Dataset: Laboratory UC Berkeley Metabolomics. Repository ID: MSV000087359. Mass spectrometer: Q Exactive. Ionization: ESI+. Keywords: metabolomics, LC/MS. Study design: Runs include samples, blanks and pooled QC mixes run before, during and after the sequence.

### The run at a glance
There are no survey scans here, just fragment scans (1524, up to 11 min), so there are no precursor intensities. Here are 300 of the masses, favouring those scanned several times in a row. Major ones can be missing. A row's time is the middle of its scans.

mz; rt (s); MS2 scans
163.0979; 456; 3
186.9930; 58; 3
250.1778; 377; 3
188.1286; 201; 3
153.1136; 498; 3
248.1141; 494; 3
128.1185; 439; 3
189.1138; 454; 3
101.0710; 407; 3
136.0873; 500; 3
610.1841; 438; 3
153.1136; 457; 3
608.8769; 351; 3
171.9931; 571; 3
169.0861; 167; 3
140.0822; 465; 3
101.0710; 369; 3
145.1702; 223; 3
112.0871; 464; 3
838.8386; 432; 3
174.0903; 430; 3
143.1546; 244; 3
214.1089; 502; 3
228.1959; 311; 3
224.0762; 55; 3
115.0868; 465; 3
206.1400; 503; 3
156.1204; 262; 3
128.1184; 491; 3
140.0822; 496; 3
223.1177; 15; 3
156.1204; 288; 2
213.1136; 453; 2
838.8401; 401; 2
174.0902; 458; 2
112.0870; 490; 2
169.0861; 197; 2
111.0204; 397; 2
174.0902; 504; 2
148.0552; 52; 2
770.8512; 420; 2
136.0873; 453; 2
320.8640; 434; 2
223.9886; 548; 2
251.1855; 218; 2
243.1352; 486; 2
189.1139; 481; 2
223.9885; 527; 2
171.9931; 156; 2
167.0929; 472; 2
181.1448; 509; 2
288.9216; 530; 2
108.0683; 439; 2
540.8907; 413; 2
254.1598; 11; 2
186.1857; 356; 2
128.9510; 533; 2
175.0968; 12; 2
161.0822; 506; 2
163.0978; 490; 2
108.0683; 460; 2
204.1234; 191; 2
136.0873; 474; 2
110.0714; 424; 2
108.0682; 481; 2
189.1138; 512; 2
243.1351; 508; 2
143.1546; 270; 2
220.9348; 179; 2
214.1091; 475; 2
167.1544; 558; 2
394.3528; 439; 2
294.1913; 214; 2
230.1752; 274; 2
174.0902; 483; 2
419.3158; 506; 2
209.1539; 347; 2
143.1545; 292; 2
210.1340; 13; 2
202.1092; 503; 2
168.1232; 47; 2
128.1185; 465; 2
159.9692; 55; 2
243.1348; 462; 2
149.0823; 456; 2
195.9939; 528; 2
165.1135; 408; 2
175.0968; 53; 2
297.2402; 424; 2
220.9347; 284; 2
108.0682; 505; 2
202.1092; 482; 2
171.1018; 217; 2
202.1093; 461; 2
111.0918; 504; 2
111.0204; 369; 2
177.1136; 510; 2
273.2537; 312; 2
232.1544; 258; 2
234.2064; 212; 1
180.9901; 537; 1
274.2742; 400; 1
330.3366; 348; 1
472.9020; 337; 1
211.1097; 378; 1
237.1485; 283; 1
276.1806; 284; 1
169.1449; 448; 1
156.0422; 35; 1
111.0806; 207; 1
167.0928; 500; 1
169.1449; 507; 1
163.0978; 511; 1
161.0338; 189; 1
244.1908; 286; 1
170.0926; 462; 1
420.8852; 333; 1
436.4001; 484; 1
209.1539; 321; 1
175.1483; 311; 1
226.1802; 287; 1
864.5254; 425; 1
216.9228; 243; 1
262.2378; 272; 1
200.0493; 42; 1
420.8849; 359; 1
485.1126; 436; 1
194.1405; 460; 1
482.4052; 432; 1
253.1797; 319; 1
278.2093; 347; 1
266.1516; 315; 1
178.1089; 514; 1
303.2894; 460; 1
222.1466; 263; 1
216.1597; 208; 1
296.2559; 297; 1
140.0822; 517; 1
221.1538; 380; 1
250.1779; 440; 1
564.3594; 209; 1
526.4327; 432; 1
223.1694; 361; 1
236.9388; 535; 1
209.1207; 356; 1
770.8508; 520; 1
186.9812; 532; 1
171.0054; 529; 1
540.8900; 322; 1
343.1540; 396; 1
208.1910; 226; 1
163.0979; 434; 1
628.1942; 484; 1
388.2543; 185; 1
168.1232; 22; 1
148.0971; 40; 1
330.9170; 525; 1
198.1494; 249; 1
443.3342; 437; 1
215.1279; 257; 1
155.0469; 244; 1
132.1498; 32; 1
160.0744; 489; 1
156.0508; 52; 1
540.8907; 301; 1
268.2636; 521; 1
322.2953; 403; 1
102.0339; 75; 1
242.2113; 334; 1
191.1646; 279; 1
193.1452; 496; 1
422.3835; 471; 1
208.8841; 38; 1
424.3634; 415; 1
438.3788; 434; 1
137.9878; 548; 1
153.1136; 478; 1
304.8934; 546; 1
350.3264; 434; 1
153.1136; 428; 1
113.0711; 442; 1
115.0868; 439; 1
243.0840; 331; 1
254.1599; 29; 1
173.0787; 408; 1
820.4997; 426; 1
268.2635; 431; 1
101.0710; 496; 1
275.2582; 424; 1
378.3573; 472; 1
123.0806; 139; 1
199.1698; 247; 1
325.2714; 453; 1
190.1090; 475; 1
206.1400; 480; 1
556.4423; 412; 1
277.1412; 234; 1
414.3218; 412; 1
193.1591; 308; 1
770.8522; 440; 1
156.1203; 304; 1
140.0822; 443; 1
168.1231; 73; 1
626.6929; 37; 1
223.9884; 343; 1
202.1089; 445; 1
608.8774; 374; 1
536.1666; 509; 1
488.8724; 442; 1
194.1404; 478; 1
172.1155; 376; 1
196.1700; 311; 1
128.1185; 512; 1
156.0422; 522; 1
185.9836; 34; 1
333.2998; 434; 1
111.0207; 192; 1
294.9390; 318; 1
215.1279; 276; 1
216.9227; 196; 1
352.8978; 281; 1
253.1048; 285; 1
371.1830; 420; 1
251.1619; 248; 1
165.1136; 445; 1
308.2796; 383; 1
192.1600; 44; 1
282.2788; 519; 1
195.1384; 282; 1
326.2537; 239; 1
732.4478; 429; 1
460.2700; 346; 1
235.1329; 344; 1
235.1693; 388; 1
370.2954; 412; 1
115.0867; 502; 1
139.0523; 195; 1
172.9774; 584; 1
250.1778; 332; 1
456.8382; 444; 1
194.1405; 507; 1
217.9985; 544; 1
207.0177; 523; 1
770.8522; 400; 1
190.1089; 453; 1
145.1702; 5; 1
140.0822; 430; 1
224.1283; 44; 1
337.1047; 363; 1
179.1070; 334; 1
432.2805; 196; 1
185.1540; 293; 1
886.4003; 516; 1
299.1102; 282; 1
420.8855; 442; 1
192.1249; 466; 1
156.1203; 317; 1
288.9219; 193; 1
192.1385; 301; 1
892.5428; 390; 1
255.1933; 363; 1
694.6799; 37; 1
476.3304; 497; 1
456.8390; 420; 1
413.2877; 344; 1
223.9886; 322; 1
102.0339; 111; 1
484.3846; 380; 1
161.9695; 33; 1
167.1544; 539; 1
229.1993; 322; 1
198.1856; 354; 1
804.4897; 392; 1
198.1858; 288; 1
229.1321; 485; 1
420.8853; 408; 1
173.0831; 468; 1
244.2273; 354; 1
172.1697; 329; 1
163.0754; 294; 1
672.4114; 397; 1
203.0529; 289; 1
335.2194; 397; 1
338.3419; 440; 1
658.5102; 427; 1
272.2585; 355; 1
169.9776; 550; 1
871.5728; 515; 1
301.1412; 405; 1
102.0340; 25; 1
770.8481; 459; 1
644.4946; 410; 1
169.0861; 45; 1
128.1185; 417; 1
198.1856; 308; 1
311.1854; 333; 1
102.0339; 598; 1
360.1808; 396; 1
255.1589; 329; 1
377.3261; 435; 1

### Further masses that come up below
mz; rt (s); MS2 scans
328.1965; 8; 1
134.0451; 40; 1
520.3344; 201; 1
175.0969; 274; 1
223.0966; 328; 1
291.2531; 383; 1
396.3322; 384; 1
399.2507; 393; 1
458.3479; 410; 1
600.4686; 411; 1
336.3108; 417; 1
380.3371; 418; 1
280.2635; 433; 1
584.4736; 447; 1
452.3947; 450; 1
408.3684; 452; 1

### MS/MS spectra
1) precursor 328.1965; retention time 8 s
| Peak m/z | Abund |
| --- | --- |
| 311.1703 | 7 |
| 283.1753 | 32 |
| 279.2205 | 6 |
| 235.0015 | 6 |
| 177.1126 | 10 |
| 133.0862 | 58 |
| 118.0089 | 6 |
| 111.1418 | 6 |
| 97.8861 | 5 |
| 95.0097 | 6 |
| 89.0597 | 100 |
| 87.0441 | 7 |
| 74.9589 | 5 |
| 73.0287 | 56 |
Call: [M+NH4]+ of C13H26O8; a weak lead is O=COCCOCCOCCOCCOCCOCCO or something close to it.
Peaks: 73.0287 = C3H5O2+; 87.0441 = C4H7O2+; 89.0597 = C4H9O2+; 133.0862 = C6H13O3+ (loss of C7H17NO5); 177.1126 = C8H17O4+ (loss of C5H13NO4); 283.1753 = C12H27O7+ (loss of CH3NO); 311.1703 = C13H27O8+ (loss of NH3)
Possible structures for C13H26O8 [M+NH4]+ (probability): O=COCCOCCOCCOCCOCCOCCO 0.43; other 0.57

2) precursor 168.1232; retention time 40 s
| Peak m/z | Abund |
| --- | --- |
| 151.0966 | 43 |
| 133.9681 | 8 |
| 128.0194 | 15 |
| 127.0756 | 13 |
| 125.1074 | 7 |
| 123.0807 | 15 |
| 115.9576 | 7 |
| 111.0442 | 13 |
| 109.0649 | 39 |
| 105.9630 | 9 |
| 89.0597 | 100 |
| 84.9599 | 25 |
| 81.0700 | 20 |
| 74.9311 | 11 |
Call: [M+NH4]+ of C6H14O4; a weak lead is Triethylene glycol, OCCOCCOCCO or something close to it.

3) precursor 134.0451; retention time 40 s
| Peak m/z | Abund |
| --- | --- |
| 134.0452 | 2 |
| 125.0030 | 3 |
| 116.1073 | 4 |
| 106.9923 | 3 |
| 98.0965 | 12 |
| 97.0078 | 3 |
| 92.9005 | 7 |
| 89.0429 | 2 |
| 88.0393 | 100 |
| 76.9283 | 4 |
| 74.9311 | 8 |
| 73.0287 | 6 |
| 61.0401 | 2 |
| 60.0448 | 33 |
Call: Tentatively Iminodiacetic acid, O=C(O)CNCC(=O)O (C4H7NO4, [M+H]+).
Peaks: 60.0448 = C2H6NO+ (loss of C2H2O3); 73.0287 = C3H5O2+ (loss of CH3NO2); 88.0393 = C3H6NO2+ (loss of CH2O2); 134.0452 = C4H8NO4+ precursor
Possible structures for C4H7NO4 [M+H]+ (probability): Iminodiacetic acid, O=C(O)CNCC(=O)O 0.69; Aspartic acid, NC(CC(=O)O)C(=O)O 0.07; other 0.24

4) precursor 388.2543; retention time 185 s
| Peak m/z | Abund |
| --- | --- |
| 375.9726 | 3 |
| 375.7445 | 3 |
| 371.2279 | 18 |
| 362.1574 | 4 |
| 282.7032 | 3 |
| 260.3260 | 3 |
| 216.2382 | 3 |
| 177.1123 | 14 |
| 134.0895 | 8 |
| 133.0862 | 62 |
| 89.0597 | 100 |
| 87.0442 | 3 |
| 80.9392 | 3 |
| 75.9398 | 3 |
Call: [M+NH4]+ of C16H34O9, probably Octaethylene glycol, OCCOCCOCCOCCOCCOCCOCCOCCO. Class: Organooxygen compounds.
Peaks: 89.0597 = C4H9O2+ from *CCOCCO; 133.0862 = C6H13O3+ from *CCOCCOCCO; 177.1123 = C8H17O4+ from *CCOCCOCCOCCO; 371.2279 = C16H35O9+ (loss of NH3)
Possible structures for C16H34O9 [M+NH4]+ (probability): Octaethylene glycol, OCCOCCOCCOCCOCCOCCOCCOCCO 0.88; other 0.12

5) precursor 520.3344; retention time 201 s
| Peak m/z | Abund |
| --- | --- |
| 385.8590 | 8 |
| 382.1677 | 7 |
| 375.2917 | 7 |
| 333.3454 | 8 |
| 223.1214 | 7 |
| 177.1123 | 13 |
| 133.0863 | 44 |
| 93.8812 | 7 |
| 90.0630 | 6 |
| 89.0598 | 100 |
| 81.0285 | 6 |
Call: [M+NH4]+ of C22H46O12: undecaethylene glycol, OCCOCCOCCOCCOCCOCCOCCOCCOCCOCCOCCO.
Peaks: 89.0598 = C4H9O2+ from *CCOCCO; 133.0863 = C6H13O3+ from *CCOCCOCCO; 177.1123 = C8H17O4+ from *CCOCCOCCOCCO
Possible structures for C22H46O12 [M+NH4]+ (probability): undecaethylene glycol, OCCOCCOCCOCCOCCOCCOCCOCCOCCOCCOCCO 0.92; other 0.08

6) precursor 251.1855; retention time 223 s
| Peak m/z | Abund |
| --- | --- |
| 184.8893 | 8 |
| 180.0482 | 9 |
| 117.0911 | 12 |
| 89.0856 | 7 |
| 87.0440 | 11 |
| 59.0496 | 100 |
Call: Tentatively Tetrapropylene glycol, CC(O)COC(C)COC(C)COC(C)CO (C12H26O5, [M+H]+).
Peaks: 59.0496 = C3H7O+ (loss of C9H20O4); 87.0440 = C4H7O2+; 117.0911 = C6H13O2+ (loss of C6H14O3)
Possible structures for C12H26O5 [M+H]+ (probability): Tetrapropylene glycol, CC(O)COC(C)COC(C)COC(C)CO 0.66; CC(O)COC(C)COCC(C)OCC(C)O 0.03; other 0.31

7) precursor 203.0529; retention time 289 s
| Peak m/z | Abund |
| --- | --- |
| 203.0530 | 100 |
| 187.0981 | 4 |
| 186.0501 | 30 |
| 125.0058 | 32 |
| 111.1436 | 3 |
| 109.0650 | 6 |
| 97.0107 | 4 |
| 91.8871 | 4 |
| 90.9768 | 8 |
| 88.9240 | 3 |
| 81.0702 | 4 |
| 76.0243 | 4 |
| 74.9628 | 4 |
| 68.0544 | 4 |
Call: [M+H]+ of C12H10OS, probably Diphenylsulfoxide, [O-][S+](c1ccccc1)c1ccccc1.
Peaks: 97.0107 = C5H5S+ (loss of C7H6O); 125.0058 = C6H5OS+ from *[S+]([O-])c1ccccc1; 186.0501 = C12H10S+•; 203.0530 = C12H11OS+ precursor
Possible structures for C12H10OS [M+H]+ (probability): Diphenylsulfoxide, [O-][S+](c1ccccc1)c1ccccc1 0.73; other 0.27

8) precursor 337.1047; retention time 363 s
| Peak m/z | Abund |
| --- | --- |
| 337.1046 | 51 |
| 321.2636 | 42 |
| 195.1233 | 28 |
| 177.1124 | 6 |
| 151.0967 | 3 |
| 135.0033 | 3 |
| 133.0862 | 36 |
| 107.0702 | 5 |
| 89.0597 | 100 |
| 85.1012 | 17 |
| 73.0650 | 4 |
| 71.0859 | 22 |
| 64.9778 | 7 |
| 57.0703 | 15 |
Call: [M+Na]+ of C18H18O5, probably Diethylene glycol dibenzoate, O=C(OCCOCCOC(=O)c1ccccc1)c1ccccc1. This ion alone may not settle the call.
Peaks: 57.0703 = C4H9+; 71.0859 = C5H11+; 73.0650 = C4H9O+; 85.1012 = C6H13+; 107.0702 = C4H11O3+; 337.1046 = C18H18NaO5+ precursor

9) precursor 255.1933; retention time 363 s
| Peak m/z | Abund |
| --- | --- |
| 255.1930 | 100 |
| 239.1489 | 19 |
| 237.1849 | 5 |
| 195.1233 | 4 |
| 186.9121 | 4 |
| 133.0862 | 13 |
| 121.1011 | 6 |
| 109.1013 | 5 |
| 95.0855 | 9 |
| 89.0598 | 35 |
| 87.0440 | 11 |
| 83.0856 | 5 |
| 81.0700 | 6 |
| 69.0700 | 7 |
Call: Tentatively 2-(2-nonoxyethoxy)ethanol, CCCCCCCCCOCCOCCO (C13H28O3, [M+Na]+). This ion alone may not settle the call.
Peaks: 69.0700 = C5H9+; 81.0700 = C6H9+; 83.0856 = C6H11+; 87.0440 = C4H7O2+; 95.0855 = C7H11+; 109.1013 = C8H13+; 121.1011 = C9H13+; 255.1930 = C13H28NaO3+ precursor

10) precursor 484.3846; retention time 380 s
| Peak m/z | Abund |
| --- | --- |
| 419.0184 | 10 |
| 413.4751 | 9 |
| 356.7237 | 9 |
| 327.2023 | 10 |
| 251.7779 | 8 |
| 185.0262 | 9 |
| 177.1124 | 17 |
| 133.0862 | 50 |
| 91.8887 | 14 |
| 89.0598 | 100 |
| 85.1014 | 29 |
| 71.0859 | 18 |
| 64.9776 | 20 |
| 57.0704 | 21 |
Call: [M+NH4]+ of C24H50O8; a weak lead is CCCCCCCCCCOCCOCCOCCOCCOCCOCCOCCO or something close to it.
Peaks: 57.0704 = C4H9+; 71.0859 = C5H11+; 85.1014 = C6H13+; 89.0598 = C4H9O2+; 133.0862 = C6H13O3+; 177.1124 = C8H17O4+; 327.2023 = C14H31O8+ (loss of C10H23N)

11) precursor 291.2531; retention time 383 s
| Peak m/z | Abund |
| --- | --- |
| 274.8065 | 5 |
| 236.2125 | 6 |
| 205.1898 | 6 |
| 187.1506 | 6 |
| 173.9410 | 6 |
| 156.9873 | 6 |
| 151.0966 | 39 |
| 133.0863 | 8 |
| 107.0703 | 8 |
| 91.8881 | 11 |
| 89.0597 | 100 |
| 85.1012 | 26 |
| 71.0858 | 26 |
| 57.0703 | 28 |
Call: [M+H]+ of C16H34O4; probably 2-[2-(2-decoxyethoxy)ethoxy]ethanol, CCCCCCCCCCOCCOCCOCCO or a near isomer. Class: Organooxygen compounds.
Peaks: 57.0703 = C4H9+; 71.0858 = C5H11+; 85.1012 = C6H13+; 107.0703 = C4H11O3+ (loss of C12H24O); 151.0966 = C6H15O4+ (loss of C10H20)

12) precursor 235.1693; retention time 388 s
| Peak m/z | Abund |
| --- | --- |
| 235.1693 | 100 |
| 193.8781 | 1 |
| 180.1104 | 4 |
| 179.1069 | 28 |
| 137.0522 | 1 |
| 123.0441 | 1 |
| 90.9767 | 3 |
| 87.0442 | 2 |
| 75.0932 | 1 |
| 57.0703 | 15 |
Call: Tentatively 3,5-Ditert-butyl-4-hydroxybenzaldehyde, CC(C)(C)c1cc(C=O)cc(C(C)(C)C)c1O (C15H22O2, [M+H]+).
Peaks: 57.0703 = C4H9+ (loss of C11H14O2); 87.0442 = C4H7O2+ (loss of C11H16); 123.0441 = C7H7O2+ (loss of C8H16); 179.1069 = C11H15O2+ (loss of C4H8); 235.1693 = C15H23O2+ precursor
Possible structures for C15H22O2 [M+H]+ (probability): 3,5-Ditert-butyl-4-hydroxybenzaldehyde, CC(C)(C)c1cc(C=O)cc(C(C)(C)C)c1O 0.68; 3,5-Di-tert-butylsalicylaldehyde, CC(C)(C)c1cc(C=O)c(O)c(C(C)(C)C)c1 0.19; 3,5-Di-tert-butylbenzoic acid, CC(C)(C)c1cc(C(=O)O)cc(C(C)(C)C)c1 0.03; other 0.10

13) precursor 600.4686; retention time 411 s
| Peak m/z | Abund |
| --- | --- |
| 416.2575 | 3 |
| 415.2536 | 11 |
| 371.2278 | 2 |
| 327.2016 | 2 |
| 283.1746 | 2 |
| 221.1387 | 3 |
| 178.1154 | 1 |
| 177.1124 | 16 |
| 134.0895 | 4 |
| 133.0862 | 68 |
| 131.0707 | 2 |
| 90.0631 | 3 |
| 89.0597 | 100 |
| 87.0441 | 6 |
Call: [M+NH4]+ of C30H62O10; probably Polidocanol, CCCCCCCCCCCCOCCOCCOCCOCCOCCOCCOCCOCCOCCO or a near isomer.
Peaks: 87.0441 = C4H7O2+; 89.0597 = C4H9O2+; 133.0862 = C6H13O3+; 177.1124 = C8H17O4+; 415.2536 = C18H39O10+ (loss of C12H27N)

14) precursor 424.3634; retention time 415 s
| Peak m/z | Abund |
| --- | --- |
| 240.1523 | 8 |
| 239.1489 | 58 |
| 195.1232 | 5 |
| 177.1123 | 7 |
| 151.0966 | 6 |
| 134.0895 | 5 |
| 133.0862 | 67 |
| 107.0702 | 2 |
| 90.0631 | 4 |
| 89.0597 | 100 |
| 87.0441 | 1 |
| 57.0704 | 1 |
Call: [M+NH4]+ of C22H46O6; probably Laureth-5, CCCCCCCCCCCCOCCOCCOCCOCCOCCO or a near isomer.
Peaks: 151.0966 = C6H15O4+; 195.1232 = C8H19O5+; 239.1489 = C10H23O6+ (loss of C12H27N)
Possible structures for C22H46O6 [M+NH4]+ (probability): Laureth-5, CCCCCCCCCCCCOCCOCCOCCOCCOCCO 0.49; CCCCCCCCCCC(C)OCCOCCOCCOCCOCCO 0.17; CCCCCCCCCC(CC)OCCOCCOCCOCCOCCO 0.09; CCCCCCCC(CCCC)OCCOCCOCCOCCOCCO 0.04; other 0.21

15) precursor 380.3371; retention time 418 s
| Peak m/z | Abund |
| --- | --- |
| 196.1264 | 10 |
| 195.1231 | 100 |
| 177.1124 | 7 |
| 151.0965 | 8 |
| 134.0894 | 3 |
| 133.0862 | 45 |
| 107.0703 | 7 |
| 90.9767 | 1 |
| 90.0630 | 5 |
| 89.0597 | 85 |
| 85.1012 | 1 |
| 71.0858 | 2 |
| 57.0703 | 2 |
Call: [M+NH4]+ of C20H42O5; a weak lead is 3,6,9,12-Tetraoxatetracosan-1-ol, CCCCCCCCCCCCOCCOCCOCCOCCO or something close to it.
Peaks: 107.0703 = C4H11O3+; 151.0965 = C6H15O4+; 195.1231 = C8H19O5+ (loss of C12H27N)

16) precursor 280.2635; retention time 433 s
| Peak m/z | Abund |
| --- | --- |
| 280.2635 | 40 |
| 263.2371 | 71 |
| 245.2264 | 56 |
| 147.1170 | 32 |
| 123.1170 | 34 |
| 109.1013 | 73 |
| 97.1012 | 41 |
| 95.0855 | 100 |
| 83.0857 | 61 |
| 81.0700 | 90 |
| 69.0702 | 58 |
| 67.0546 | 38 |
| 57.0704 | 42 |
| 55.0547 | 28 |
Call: Tentatively the lipid FA 18:2 amide (C18H33NO, [M+H]+).
Peaks: 55.0547 = C4H7+; 57.0704 = C4H9+; 67.0546 = C5H7+; 69.0702 = C5H9+; 81.0700 = C6H9+ (loss of C12H25NO); 83.0857 = C6H11+ (loss of C12H23NO); 95.0855 = C7H11+ (loss of C11H23NO); 97.1012 = C7H13+ (loss of C11H21NO); 109.1013 = C8H13+ (loss of C10H21NO); 123.1170 = C9H15+ (loss of C9H19NO); 147.1170 = C11H15+; 245.2264 = C18H29+ (loss of H2O + NH3); 263.2371 = C18H31O+ (loss of NH3); 280.2635 = C18H34NO+ precursor

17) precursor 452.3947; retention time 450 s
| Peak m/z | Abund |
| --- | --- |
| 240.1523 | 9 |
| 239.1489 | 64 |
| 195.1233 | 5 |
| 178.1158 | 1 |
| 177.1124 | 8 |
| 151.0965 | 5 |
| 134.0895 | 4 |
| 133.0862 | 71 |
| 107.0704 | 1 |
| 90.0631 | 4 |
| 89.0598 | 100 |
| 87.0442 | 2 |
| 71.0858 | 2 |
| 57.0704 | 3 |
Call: [M+NH4]+ of C24H50O6; probably CCCCCCCCCCCCCCOCCOCCOCCOCCOCCO or a near isomer.
Peaks: 151.0965 = C6H15O4+; 195.1233 = C8H19O5+; 239.1489 = C10H23O6+

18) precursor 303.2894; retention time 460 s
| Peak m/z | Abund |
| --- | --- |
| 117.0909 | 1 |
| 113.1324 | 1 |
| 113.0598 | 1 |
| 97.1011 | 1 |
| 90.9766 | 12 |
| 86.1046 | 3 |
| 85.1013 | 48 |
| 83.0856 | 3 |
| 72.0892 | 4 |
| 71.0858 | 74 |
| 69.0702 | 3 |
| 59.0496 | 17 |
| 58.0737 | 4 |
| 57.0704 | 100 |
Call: [M+H]+ of C18H38O3; a weak lead is 1-(1-dodecoxypropan-2-yloxy)propan-2-ol, CCCCCCCCCCCCOCC(C)OCC(C)O or something close to it.
Peaks: 57.0704 = C4H9+; 59.0496 = C3H7O+; 71.0858 = C5H11+; 85.1013 = C6H13+

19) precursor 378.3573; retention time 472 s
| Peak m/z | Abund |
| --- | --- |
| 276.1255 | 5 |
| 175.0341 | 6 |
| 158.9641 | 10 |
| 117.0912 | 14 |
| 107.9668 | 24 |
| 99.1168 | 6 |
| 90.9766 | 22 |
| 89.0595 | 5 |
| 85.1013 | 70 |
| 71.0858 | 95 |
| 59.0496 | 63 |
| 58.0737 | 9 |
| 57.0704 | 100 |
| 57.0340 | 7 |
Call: [M+NH4]+ of C21H44O4; a weak lead is 1-[1-(1-dodecoxypropan-2-yloxy)propan-2-yloxy]propan-2-ol, CCCCCCCCCCCCOCC(C)OCC(C)OCC(C)O or something close to it.
Peaks: 57.0340 = C3H5O+; 57.0704 = C4H9+; 59.0496 = C3H7O+; 71.0858 = C5H11+; 85.1013 = C6H13+; 99.1168 = C7H15+; 117.0912 = C6H13O2+

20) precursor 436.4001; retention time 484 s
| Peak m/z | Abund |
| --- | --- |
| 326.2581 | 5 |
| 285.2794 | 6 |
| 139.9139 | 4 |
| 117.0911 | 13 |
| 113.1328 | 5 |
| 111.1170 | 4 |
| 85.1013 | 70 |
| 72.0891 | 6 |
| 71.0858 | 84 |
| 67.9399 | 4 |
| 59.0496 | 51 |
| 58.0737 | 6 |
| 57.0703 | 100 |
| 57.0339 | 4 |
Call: [M+NH4]+ of C24H50O5; a weak lead is CCCCCCCCCCCCOCC(C)OCC(C)OCC(C)OCC(C)O or something close to it.
Peaks: 57.0703 = C4H9+; 59.0496 = C3H7O+; 71.0858 = C5H11+; 85.1013 = C6H13+; 111.1170 = C8H15+; 113.1328 = C8H17+; 117.0911 = C6H13O2+

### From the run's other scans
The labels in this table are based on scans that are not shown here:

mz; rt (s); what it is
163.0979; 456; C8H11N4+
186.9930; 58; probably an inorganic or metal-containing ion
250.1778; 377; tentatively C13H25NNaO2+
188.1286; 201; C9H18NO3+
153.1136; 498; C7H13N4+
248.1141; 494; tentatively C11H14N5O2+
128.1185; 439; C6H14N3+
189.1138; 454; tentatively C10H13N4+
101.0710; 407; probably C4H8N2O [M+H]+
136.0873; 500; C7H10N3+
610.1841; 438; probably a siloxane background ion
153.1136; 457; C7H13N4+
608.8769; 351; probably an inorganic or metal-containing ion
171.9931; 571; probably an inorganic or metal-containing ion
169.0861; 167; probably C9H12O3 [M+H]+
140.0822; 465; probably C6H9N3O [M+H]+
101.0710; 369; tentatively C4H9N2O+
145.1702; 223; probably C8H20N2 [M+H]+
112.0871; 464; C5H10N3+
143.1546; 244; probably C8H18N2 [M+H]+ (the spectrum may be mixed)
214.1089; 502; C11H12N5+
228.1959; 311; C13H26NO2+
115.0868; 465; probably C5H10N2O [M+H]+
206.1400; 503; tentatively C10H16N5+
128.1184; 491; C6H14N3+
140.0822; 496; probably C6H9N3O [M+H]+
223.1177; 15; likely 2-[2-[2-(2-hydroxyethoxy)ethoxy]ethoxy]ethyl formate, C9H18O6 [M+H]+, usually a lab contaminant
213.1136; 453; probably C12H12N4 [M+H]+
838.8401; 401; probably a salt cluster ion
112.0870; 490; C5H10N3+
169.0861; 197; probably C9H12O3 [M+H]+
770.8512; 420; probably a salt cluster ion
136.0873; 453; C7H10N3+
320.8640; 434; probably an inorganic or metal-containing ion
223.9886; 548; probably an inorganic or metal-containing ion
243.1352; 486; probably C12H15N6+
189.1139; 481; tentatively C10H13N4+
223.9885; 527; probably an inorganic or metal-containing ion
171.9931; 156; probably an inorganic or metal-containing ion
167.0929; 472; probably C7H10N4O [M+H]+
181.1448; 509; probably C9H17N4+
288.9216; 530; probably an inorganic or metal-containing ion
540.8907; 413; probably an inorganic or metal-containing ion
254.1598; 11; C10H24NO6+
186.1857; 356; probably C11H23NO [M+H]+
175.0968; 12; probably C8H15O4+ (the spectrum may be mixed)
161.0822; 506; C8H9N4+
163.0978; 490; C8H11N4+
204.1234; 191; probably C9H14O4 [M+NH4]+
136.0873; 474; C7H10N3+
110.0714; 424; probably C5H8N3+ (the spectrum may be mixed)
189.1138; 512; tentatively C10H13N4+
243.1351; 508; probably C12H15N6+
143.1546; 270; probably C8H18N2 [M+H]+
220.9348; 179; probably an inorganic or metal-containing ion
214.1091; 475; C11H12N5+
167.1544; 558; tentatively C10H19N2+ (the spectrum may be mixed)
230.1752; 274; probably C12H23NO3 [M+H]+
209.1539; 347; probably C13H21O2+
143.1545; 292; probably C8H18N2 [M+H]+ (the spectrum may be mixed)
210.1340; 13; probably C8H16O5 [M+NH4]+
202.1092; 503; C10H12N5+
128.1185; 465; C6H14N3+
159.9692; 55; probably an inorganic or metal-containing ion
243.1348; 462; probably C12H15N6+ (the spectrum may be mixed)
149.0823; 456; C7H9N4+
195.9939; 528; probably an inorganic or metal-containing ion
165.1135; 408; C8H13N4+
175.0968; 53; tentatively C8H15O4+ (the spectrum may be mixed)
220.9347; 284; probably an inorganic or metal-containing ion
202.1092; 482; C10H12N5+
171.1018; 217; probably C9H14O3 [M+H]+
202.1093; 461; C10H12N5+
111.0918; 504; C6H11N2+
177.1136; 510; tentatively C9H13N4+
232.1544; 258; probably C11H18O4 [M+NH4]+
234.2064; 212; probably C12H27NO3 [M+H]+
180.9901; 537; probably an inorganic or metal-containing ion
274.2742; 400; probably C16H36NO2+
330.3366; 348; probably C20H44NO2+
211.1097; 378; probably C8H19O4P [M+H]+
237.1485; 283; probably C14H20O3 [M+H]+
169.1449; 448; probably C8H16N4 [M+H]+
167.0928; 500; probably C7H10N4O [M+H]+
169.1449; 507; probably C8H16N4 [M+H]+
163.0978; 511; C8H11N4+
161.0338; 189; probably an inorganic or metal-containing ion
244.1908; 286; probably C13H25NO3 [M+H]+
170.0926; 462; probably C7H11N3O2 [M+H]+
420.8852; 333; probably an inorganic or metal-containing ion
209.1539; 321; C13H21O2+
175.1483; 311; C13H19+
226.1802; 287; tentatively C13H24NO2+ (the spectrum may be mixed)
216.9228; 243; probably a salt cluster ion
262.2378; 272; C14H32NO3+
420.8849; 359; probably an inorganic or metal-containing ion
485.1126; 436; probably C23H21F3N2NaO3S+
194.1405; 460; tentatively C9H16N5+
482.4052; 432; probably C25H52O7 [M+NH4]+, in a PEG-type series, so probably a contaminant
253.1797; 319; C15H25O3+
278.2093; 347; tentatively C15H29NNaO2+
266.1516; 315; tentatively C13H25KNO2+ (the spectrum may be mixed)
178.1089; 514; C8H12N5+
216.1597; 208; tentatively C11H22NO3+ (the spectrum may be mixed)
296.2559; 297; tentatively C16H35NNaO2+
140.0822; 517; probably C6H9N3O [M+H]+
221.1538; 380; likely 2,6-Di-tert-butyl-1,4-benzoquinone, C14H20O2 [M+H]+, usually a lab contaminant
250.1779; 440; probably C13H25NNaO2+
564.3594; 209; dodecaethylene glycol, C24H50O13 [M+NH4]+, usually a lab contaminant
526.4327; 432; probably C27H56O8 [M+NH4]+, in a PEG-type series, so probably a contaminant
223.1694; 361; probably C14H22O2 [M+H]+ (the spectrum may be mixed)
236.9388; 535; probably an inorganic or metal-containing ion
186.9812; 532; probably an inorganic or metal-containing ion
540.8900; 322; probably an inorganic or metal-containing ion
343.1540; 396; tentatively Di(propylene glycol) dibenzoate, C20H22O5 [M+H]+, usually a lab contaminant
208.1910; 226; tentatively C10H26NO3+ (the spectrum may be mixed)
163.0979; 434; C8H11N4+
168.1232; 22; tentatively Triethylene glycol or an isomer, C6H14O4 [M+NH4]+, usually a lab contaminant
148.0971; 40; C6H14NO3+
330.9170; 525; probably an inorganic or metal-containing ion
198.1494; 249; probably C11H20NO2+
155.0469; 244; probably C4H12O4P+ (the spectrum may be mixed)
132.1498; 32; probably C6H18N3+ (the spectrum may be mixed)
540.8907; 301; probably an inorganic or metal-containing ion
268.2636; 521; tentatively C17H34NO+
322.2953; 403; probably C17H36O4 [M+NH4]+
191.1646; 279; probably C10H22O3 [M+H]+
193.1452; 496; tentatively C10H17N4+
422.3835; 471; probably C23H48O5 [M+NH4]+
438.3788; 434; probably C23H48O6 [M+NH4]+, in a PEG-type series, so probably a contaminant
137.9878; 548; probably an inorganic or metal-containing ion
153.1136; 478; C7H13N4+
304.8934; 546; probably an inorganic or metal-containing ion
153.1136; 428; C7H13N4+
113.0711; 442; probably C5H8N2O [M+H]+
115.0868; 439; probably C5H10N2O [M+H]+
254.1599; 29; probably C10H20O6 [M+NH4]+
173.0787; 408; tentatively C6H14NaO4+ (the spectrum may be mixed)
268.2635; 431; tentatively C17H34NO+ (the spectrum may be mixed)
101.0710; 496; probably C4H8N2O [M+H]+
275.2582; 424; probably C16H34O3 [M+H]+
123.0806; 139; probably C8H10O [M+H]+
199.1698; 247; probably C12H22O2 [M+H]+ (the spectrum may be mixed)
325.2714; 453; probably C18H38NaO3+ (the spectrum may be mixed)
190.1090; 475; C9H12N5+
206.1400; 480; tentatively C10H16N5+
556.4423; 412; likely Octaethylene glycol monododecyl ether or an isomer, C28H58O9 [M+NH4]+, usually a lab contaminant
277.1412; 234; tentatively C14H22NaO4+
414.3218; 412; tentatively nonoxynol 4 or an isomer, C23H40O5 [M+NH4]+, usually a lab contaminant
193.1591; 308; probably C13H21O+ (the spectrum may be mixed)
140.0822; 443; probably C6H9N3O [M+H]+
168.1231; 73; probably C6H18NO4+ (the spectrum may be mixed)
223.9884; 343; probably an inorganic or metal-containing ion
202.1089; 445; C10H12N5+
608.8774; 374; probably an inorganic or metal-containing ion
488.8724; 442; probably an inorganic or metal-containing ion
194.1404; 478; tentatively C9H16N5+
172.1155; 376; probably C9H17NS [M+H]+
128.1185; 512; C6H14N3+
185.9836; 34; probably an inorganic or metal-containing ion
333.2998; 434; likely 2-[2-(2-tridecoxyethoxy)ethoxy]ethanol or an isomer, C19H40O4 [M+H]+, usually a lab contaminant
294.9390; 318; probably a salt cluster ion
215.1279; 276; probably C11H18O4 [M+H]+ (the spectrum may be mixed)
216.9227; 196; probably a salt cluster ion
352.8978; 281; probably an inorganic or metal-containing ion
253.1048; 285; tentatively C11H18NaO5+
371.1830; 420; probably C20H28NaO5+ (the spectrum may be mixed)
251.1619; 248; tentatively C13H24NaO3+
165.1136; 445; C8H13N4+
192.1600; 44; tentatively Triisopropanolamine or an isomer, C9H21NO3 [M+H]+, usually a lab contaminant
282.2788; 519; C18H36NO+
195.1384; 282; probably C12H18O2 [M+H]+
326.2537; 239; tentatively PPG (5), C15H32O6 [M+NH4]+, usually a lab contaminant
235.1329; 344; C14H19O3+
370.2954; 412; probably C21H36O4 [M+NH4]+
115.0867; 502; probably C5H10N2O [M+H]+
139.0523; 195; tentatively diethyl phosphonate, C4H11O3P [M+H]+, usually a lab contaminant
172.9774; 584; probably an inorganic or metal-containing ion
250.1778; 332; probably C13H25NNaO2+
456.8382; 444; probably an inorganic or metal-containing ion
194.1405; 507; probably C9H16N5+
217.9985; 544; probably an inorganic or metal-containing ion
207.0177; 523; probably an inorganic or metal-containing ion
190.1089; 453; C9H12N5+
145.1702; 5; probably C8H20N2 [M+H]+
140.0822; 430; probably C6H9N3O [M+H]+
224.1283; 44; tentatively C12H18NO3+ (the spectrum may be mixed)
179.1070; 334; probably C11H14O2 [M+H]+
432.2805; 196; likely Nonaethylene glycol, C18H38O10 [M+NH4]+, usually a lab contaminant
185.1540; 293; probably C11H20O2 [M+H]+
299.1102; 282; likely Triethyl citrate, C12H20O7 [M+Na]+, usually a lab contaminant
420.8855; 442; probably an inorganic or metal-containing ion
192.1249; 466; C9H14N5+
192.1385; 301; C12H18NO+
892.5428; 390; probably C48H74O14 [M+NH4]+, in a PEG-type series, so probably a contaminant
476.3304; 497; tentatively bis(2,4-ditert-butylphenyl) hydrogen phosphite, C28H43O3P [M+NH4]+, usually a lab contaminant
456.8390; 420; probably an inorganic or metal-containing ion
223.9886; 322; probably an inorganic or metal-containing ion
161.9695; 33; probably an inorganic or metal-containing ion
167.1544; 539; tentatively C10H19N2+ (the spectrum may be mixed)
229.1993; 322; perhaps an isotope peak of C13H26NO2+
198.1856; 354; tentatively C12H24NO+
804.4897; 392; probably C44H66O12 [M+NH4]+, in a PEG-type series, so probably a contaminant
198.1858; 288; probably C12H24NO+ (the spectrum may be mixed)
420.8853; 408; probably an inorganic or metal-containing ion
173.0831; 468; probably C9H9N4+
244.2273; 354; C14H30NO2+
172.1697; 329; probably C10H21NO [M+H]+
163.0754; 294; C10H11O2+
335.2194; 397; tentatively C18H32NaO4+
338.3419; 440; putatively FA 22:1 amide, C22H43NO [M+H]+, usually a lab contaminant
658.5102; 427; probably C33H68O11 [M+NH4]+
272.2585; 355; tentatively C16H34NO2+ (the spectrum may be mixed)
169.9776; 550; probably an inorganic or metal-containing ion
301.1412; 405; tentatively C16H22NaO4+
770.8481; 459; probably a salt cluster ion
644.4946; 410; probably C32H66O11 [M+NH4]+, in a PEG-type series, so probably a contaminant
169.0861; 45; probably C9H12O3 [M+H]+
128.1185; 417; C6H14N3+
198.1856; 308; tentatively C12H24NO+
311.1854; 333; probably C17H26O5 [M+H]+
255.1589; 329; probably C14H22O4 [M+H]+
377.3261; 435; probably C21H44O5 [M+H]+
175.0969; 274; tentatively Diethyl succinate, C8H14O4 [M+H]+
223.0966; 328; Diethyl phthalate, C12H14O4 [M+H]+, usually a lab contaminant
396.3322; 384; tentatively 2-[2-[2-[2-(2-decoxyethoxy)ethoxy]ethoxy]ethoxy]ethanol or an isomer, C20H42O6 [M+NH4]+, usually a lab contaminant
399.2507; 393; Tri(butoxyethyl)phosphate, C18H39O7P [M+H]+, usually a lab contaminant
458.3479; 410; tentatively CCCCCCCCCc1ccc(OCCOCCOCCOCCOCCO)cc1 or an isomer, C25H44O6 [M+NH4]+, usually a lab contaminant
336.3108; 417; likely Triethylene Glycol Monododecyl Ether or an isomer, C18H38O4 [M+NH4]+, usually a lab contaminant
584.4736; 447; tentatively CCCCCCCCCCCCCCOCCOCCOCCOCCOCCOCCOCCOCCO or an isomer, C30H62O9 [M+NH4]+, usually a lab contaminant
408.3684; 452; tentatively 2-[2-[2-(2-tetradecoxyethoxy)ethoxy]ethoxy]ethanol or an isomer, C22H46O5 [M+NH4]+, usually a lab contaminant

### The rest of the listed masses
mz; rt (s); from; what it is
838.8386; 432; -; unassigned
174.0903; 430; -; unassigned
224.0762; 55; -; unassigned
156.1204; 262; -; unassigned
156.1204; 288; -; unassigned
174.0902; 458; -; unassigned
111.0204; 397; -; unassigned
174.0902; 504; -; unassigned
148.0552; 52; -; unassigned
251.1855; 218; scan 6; tentatively Tetrapropylene glycol, C12H26O5 [M+H]+, usually a lab contaminant
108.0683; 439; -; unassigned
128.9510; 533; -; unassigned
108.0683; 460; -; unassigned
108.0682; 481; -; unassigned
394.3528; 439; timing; probably [M+NH4]+ of the molecule that gives 377.3261 (C21H44O5)
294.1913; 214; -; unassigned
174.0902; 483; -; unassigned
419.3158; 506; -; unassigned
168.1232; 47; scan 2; tentatively Triethylene glycol or an isomer, C6H14O4 [M+NH4]+, usually a lab contaminant
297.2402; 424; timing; probably [M+Na]+ of the molecule that gives 275.2582 (C16H34O3)
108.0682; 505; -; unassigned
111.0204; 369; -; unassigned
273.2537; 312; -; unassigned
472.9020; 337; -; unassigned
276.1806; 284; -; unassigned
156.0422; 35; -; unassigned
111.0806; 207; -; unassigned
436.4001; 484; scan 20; tentatively CCCCCCCCCCCCOCC(C)OCC(C)OCC(C)OCC(C)O or an isomer, C24H50O5 [M+NH4]+, usually a lab contaminant
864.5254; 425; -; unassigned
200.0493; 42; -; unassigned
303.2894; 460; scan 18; tentatively 1-(1-dodecoxypropan-2-yloxy)propan-2-ol or an isomer, C18H38O3 [M+H]+, usually a lab contaminant
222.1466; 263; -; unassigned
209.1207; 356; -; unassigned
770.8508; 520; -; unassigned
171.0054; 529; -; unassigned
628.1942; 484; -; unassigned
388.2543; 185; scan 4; likely Octaethylene glycol, C16H34O9 [M+NH4]+, usually a lab contaminant
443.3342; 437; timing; probably [M+Na]+ of the molecule that gives 438.3788 (C23H48O6), in a PEG-type series, so probably a contaminant
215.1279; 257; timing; probably [M+H]+ of the molecule that gives 232.1544 (C11H18O4)
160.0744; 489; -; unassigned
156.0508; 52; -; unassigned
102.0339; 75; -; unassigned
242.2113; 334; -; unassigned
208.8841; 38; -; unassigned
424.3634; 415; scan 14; likely Laureth-5 or an isomer, C22H46O6 [M+NH4]+, usually a lab contaminant
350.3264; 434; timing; probably [M+NH4]+ of the molecule that gives 333.2998 (likely 2-[2-(2-tridecoxyethoxy)ethoxy]ethanol or an isomer), usually a lab contaminant
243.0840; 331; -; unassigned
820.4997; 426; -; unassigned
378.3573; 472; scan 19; tentatively 1-[1-(1-dodecoxypropan-2-yloxy)propan-2-yloxy]propan-2-ol or an isomer, C21H44O4 [M+NH4]+, usually a lab contaminant
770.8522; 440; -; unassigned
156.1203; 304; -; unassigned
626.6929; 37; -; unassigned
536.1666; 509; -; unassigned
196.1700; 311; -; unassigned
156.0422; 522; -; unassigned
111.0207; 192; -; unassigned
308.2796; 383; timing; probably [M+NH4]+ of the molecule that gives 291.2531 (likely 2-[2-(2-decoxyethoxy)ethoxy]ethanol or an isomer), usually a lab contaminant
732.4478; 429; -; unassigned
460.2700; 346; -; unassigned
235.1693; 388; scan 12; tentatively 3,5-Ditert-butyl-4-hydroxybenzaldehyde, C15H22O2 [M+H]+, usually a lab contaminant
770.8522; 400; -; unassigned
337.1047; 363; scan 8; likely Diethylene glycol dibenzoate, C18H18O5 [M+Na]+, usually a lab contaminant
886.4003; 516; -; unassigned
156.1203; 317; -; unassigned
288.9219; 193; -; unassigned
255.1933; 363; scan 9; tentatively 2-(2-nonoxyethoxy)ethanol, C13H28O3 [M+Na]+, usually a lab contaminant
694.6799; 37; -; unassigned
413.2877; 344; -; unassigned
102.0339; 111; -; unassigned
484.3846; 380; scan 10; tentatively CCCCCCCCCCOCCOCCOCCOCCOCCOCCOCCO or an isomer, C24H50O8 [M+NH4]+, usually a lab contaminant
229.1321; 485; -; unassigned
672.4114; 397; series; likely a PEG-type polymer or detergent, one of a series 44.026 Da apart in neutral mass
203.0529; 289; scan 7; likely Diphenylsulfoxide, C12H10OS [M+H]+, usually a lab contaminant
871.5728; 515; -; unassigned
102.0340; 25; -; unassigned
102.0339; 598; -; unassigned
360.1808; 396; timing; probably [M+NH4]+ of the molecule that gives 343.1540 (tentatively Di(propylene glycol) dibenzoate), usually a lab contaminant
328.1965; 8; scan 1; tentatively O=COCCOCCOCCOCCOCCOCCO or an isomer, C13H26O8 [M+NH4]+, usually a lab contaminant
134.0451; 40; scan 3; tentatively Iminodiacetic acid, C4H7NO4 [M+H]+
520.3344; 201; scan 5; undecaethylene glycol, C22H46O12 [M+NH4]+, usually a lab contaminant
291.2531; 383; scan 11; likely 2-[2-(2-decoxyethoxy)ethoxy]ethanol or an isomer, C16H34O4 [M+H]+, usually a lab contaminant
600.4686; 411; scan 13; likely Polidocanol or an isomer, C30H62O10 [M+NH4]+, usually a lab contaminant
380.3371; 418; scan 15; tentatively 3,6,9,12-Tetraoxatetracosan-1-ol or an isomer, C20H42O5 [M+NH4]+, usually a lab contaminant
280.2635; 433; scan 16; tentatively FA 18:2 amide, C18H33NO [M+H]+
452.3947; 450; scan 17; likely CCCCCCCCCCCCCCOCCOCCOCCOCCOCCO or an isomer, C24H50O6 [M+NH4]+, usually a lab contaminant

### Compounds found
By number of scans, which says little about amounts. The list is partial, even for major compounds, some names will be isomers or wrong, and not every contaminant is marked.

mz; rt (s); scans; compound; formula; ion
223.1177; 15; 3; likely 2-[2-[2-(2-hydroxyethoxy)ethoxy]ethoxy]ethyl formate, usually a lab contaminant; C9H18O6; [M+H]+
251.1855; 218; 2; tentatively Tetrapropylene glycol, usually a lab contaminant; C12H26O5; [M+H]+
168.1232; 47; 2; tentatively Triethylene glycol or an isomer, usually a lab contaminant; C6H14O4; [M+NH4]+
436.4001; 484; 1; tentatively CCCCCCCCCCCCOCC(C)OCC(C)OCC(C)OCC(C)O or an isomer, usually a lab contaminant; C24H50O5; [M+NH4]+
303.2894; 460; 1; tentatively 1-(1-dodecoxypropan-2-yloxy)propan-2-ol or an isomer, usually a lab contaminant; C18H38O3; [M+H]+
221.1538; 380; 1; likely 2,6-Di-tert-butyl-1,4-benzoquinone, usually a lab contaminant; C14H20O2; [M+H]+
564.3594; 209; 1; dodecaethylene glycol, usually a lab contaminant; C24H50O13; [M+NH4]+
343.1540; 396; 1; tentatively Di(propylene glycol) dibenzoate, usually a lab contaminant; C20H22O5; [M+H]+
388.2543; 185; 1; likely Octaethylene glycol, usually a lab contaminant; C16H34O9; [M+NH4]+
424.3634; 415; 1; likely Laureth-5 or an isomer, usually a lab contaminant; C22H46O6; [M+NH4]+
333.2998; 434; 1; likely 2-[2-(2-tridecoxyethoxy)ethoxy]ethanol or an isomer, usually a lab contaminant; C19H40O4; [M+H]+
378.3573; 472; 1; tentatively 1-[1-(1-dodecoxypropan-2-yloxy)propan-2-yloxy]propan-2-ol or an isomer, usually a lab contaminant; C21H44O4; [M+NH4]+
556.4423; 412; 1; likely Octaethylene glycol monododecyl ether or an isomer, usually a lab contaminant; C28H58O9; [M+NH4]+
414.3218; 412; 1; tentatively nonoxynol 4 or an isomer, usually a lab contaminant; C23H40O5; [M+NH4]+
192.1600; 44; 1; tentatively Triisopropanolamine or an isomer, usually a lab contaminant; C9H21NO3; [M+H]+
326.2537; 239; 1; tentatively PPG (5), usually a lab contaminant; C15H32O6; [M+NH4]+
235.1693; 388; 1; tentatively 3,5-Ditert-butyl-4-hydroxybenzaldehyde, usually a lab contaminant; C15H22O2; [M+H]+
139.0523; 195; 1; tentatively diethyl phosphonate, usually a lab contaminant; C4H11O3P; [M+H]+
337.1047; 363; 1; likely Diethylene glycol dibenzoate, usually a lab contaminant; C18H18O5; [M+Na]+
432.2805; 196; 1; likely Nonaethylene glycol, usually a lab contaminant; C18H38O10; [M+NH4]+
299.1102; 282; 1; likely Triethyl citrate, usually a lab contaminant; C12H20O7; [M+Na]+
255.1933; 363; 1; tentatively 2-(2-nonoxyethoxy)ethanol, usually a lab contaminant; C13H28O3; [M+Na]+
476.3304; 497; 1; tentatively bis(2,4-ditert-butylphenyl) hydrogen phosphite, usually a lab contaminant; C28H43O3P; [M+NH4]+
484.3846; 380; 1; tentatively CCCCCCCCCCOCCOCCOCCOCCOCCOCCOCCO or an isomer, usually a lab contaminant; C24H50O8; [M+NH4]+
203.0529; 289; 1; likely Diphenylsulfoxide, usually a lab contaminant; C12H10OS; [M+H]+
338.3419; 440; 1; putatively FA 22:1 amide, usually a lab contaminant; C22H43NO; [M+H]+
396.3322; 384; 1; tentatively 2-[2-[2-[2-(2-decoxyethoxy)ethoxy]ethoxy]ethoxy]ethanol or an isomer, usually a lab contaminant; C20H42O6; [M+NH4]+
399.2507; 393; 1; Tri(butoxyethyl)phosphate, usually a lab contaminant; C18H39O7P; [M+H]+
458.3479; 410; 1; tentatively CCCCCCCCCc1ccc(OCCOCCOCCOCCOCCO)cc1 or an isomer, usually a lab contaminant; C25H44O6; [M+NH4]+
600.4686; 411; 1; likely Polidocanol or an isomer, usually a lab contaminant; C30H62O10; [M+NH4]+
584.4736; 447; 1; tentatively CCCCCCCCCCCCCCOCCOCCOCCOCCOCCOCCOCCOCCO or an isomer, usually a lab contaminant; C30H62O9; [M+NH4]+
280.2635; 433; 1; tentatively FA 18:2 amide; C18H33NO; [M+H]+
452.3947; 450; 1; likely CCCCCCCCCCCCCCOCCOCCOCCOCCOCCO or an isomer, usually a lab contaminant; C24H50O6; [M+NH4]+
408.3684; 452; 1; tentatively 2-[2-[2-(2-tetradecoxyethoxy)ethoxy]ethoxy]ethanol or an isomer, usually a lab contaminant; C22H46O5; [M+NH4]+
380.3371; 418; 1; tentatively 3,6,9,12-Tetraoxatetracosan-1-ol or an isomer, usually a lab contaminant; C20H42O5; [M+NH4]+
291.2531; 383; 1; likely 2-[2-(2-decoxyethoxy)ethoxy]ethanol or an isomer, usually a lab contaminant; C16H34O4; [M+H]+
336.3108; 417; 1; likely Triethylene Glycol Monododecyl Ether or an isomer, usually a lab contaminant; C18H38O4; [M+NH4]+
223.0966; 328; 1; Diethyl phthalate, usually a lab contaminant; C12H14O4; [M+H]+
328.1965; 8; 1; tentatively O=COCCOCCOCCOCCOCCOCCO or an isomer, usually a lab contaminant; C13H26O8; [M+NH4]+
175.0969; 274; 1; tentatively Diethyl succinate; C8H14O4; [M+H]+
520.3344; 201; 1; undecaethylene glycol, usually a lab contaminant; C22H46O12; [M+NH4]+
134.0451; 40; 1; tentatively Iminodiacetic acid; C4H7NO4; [M+H]+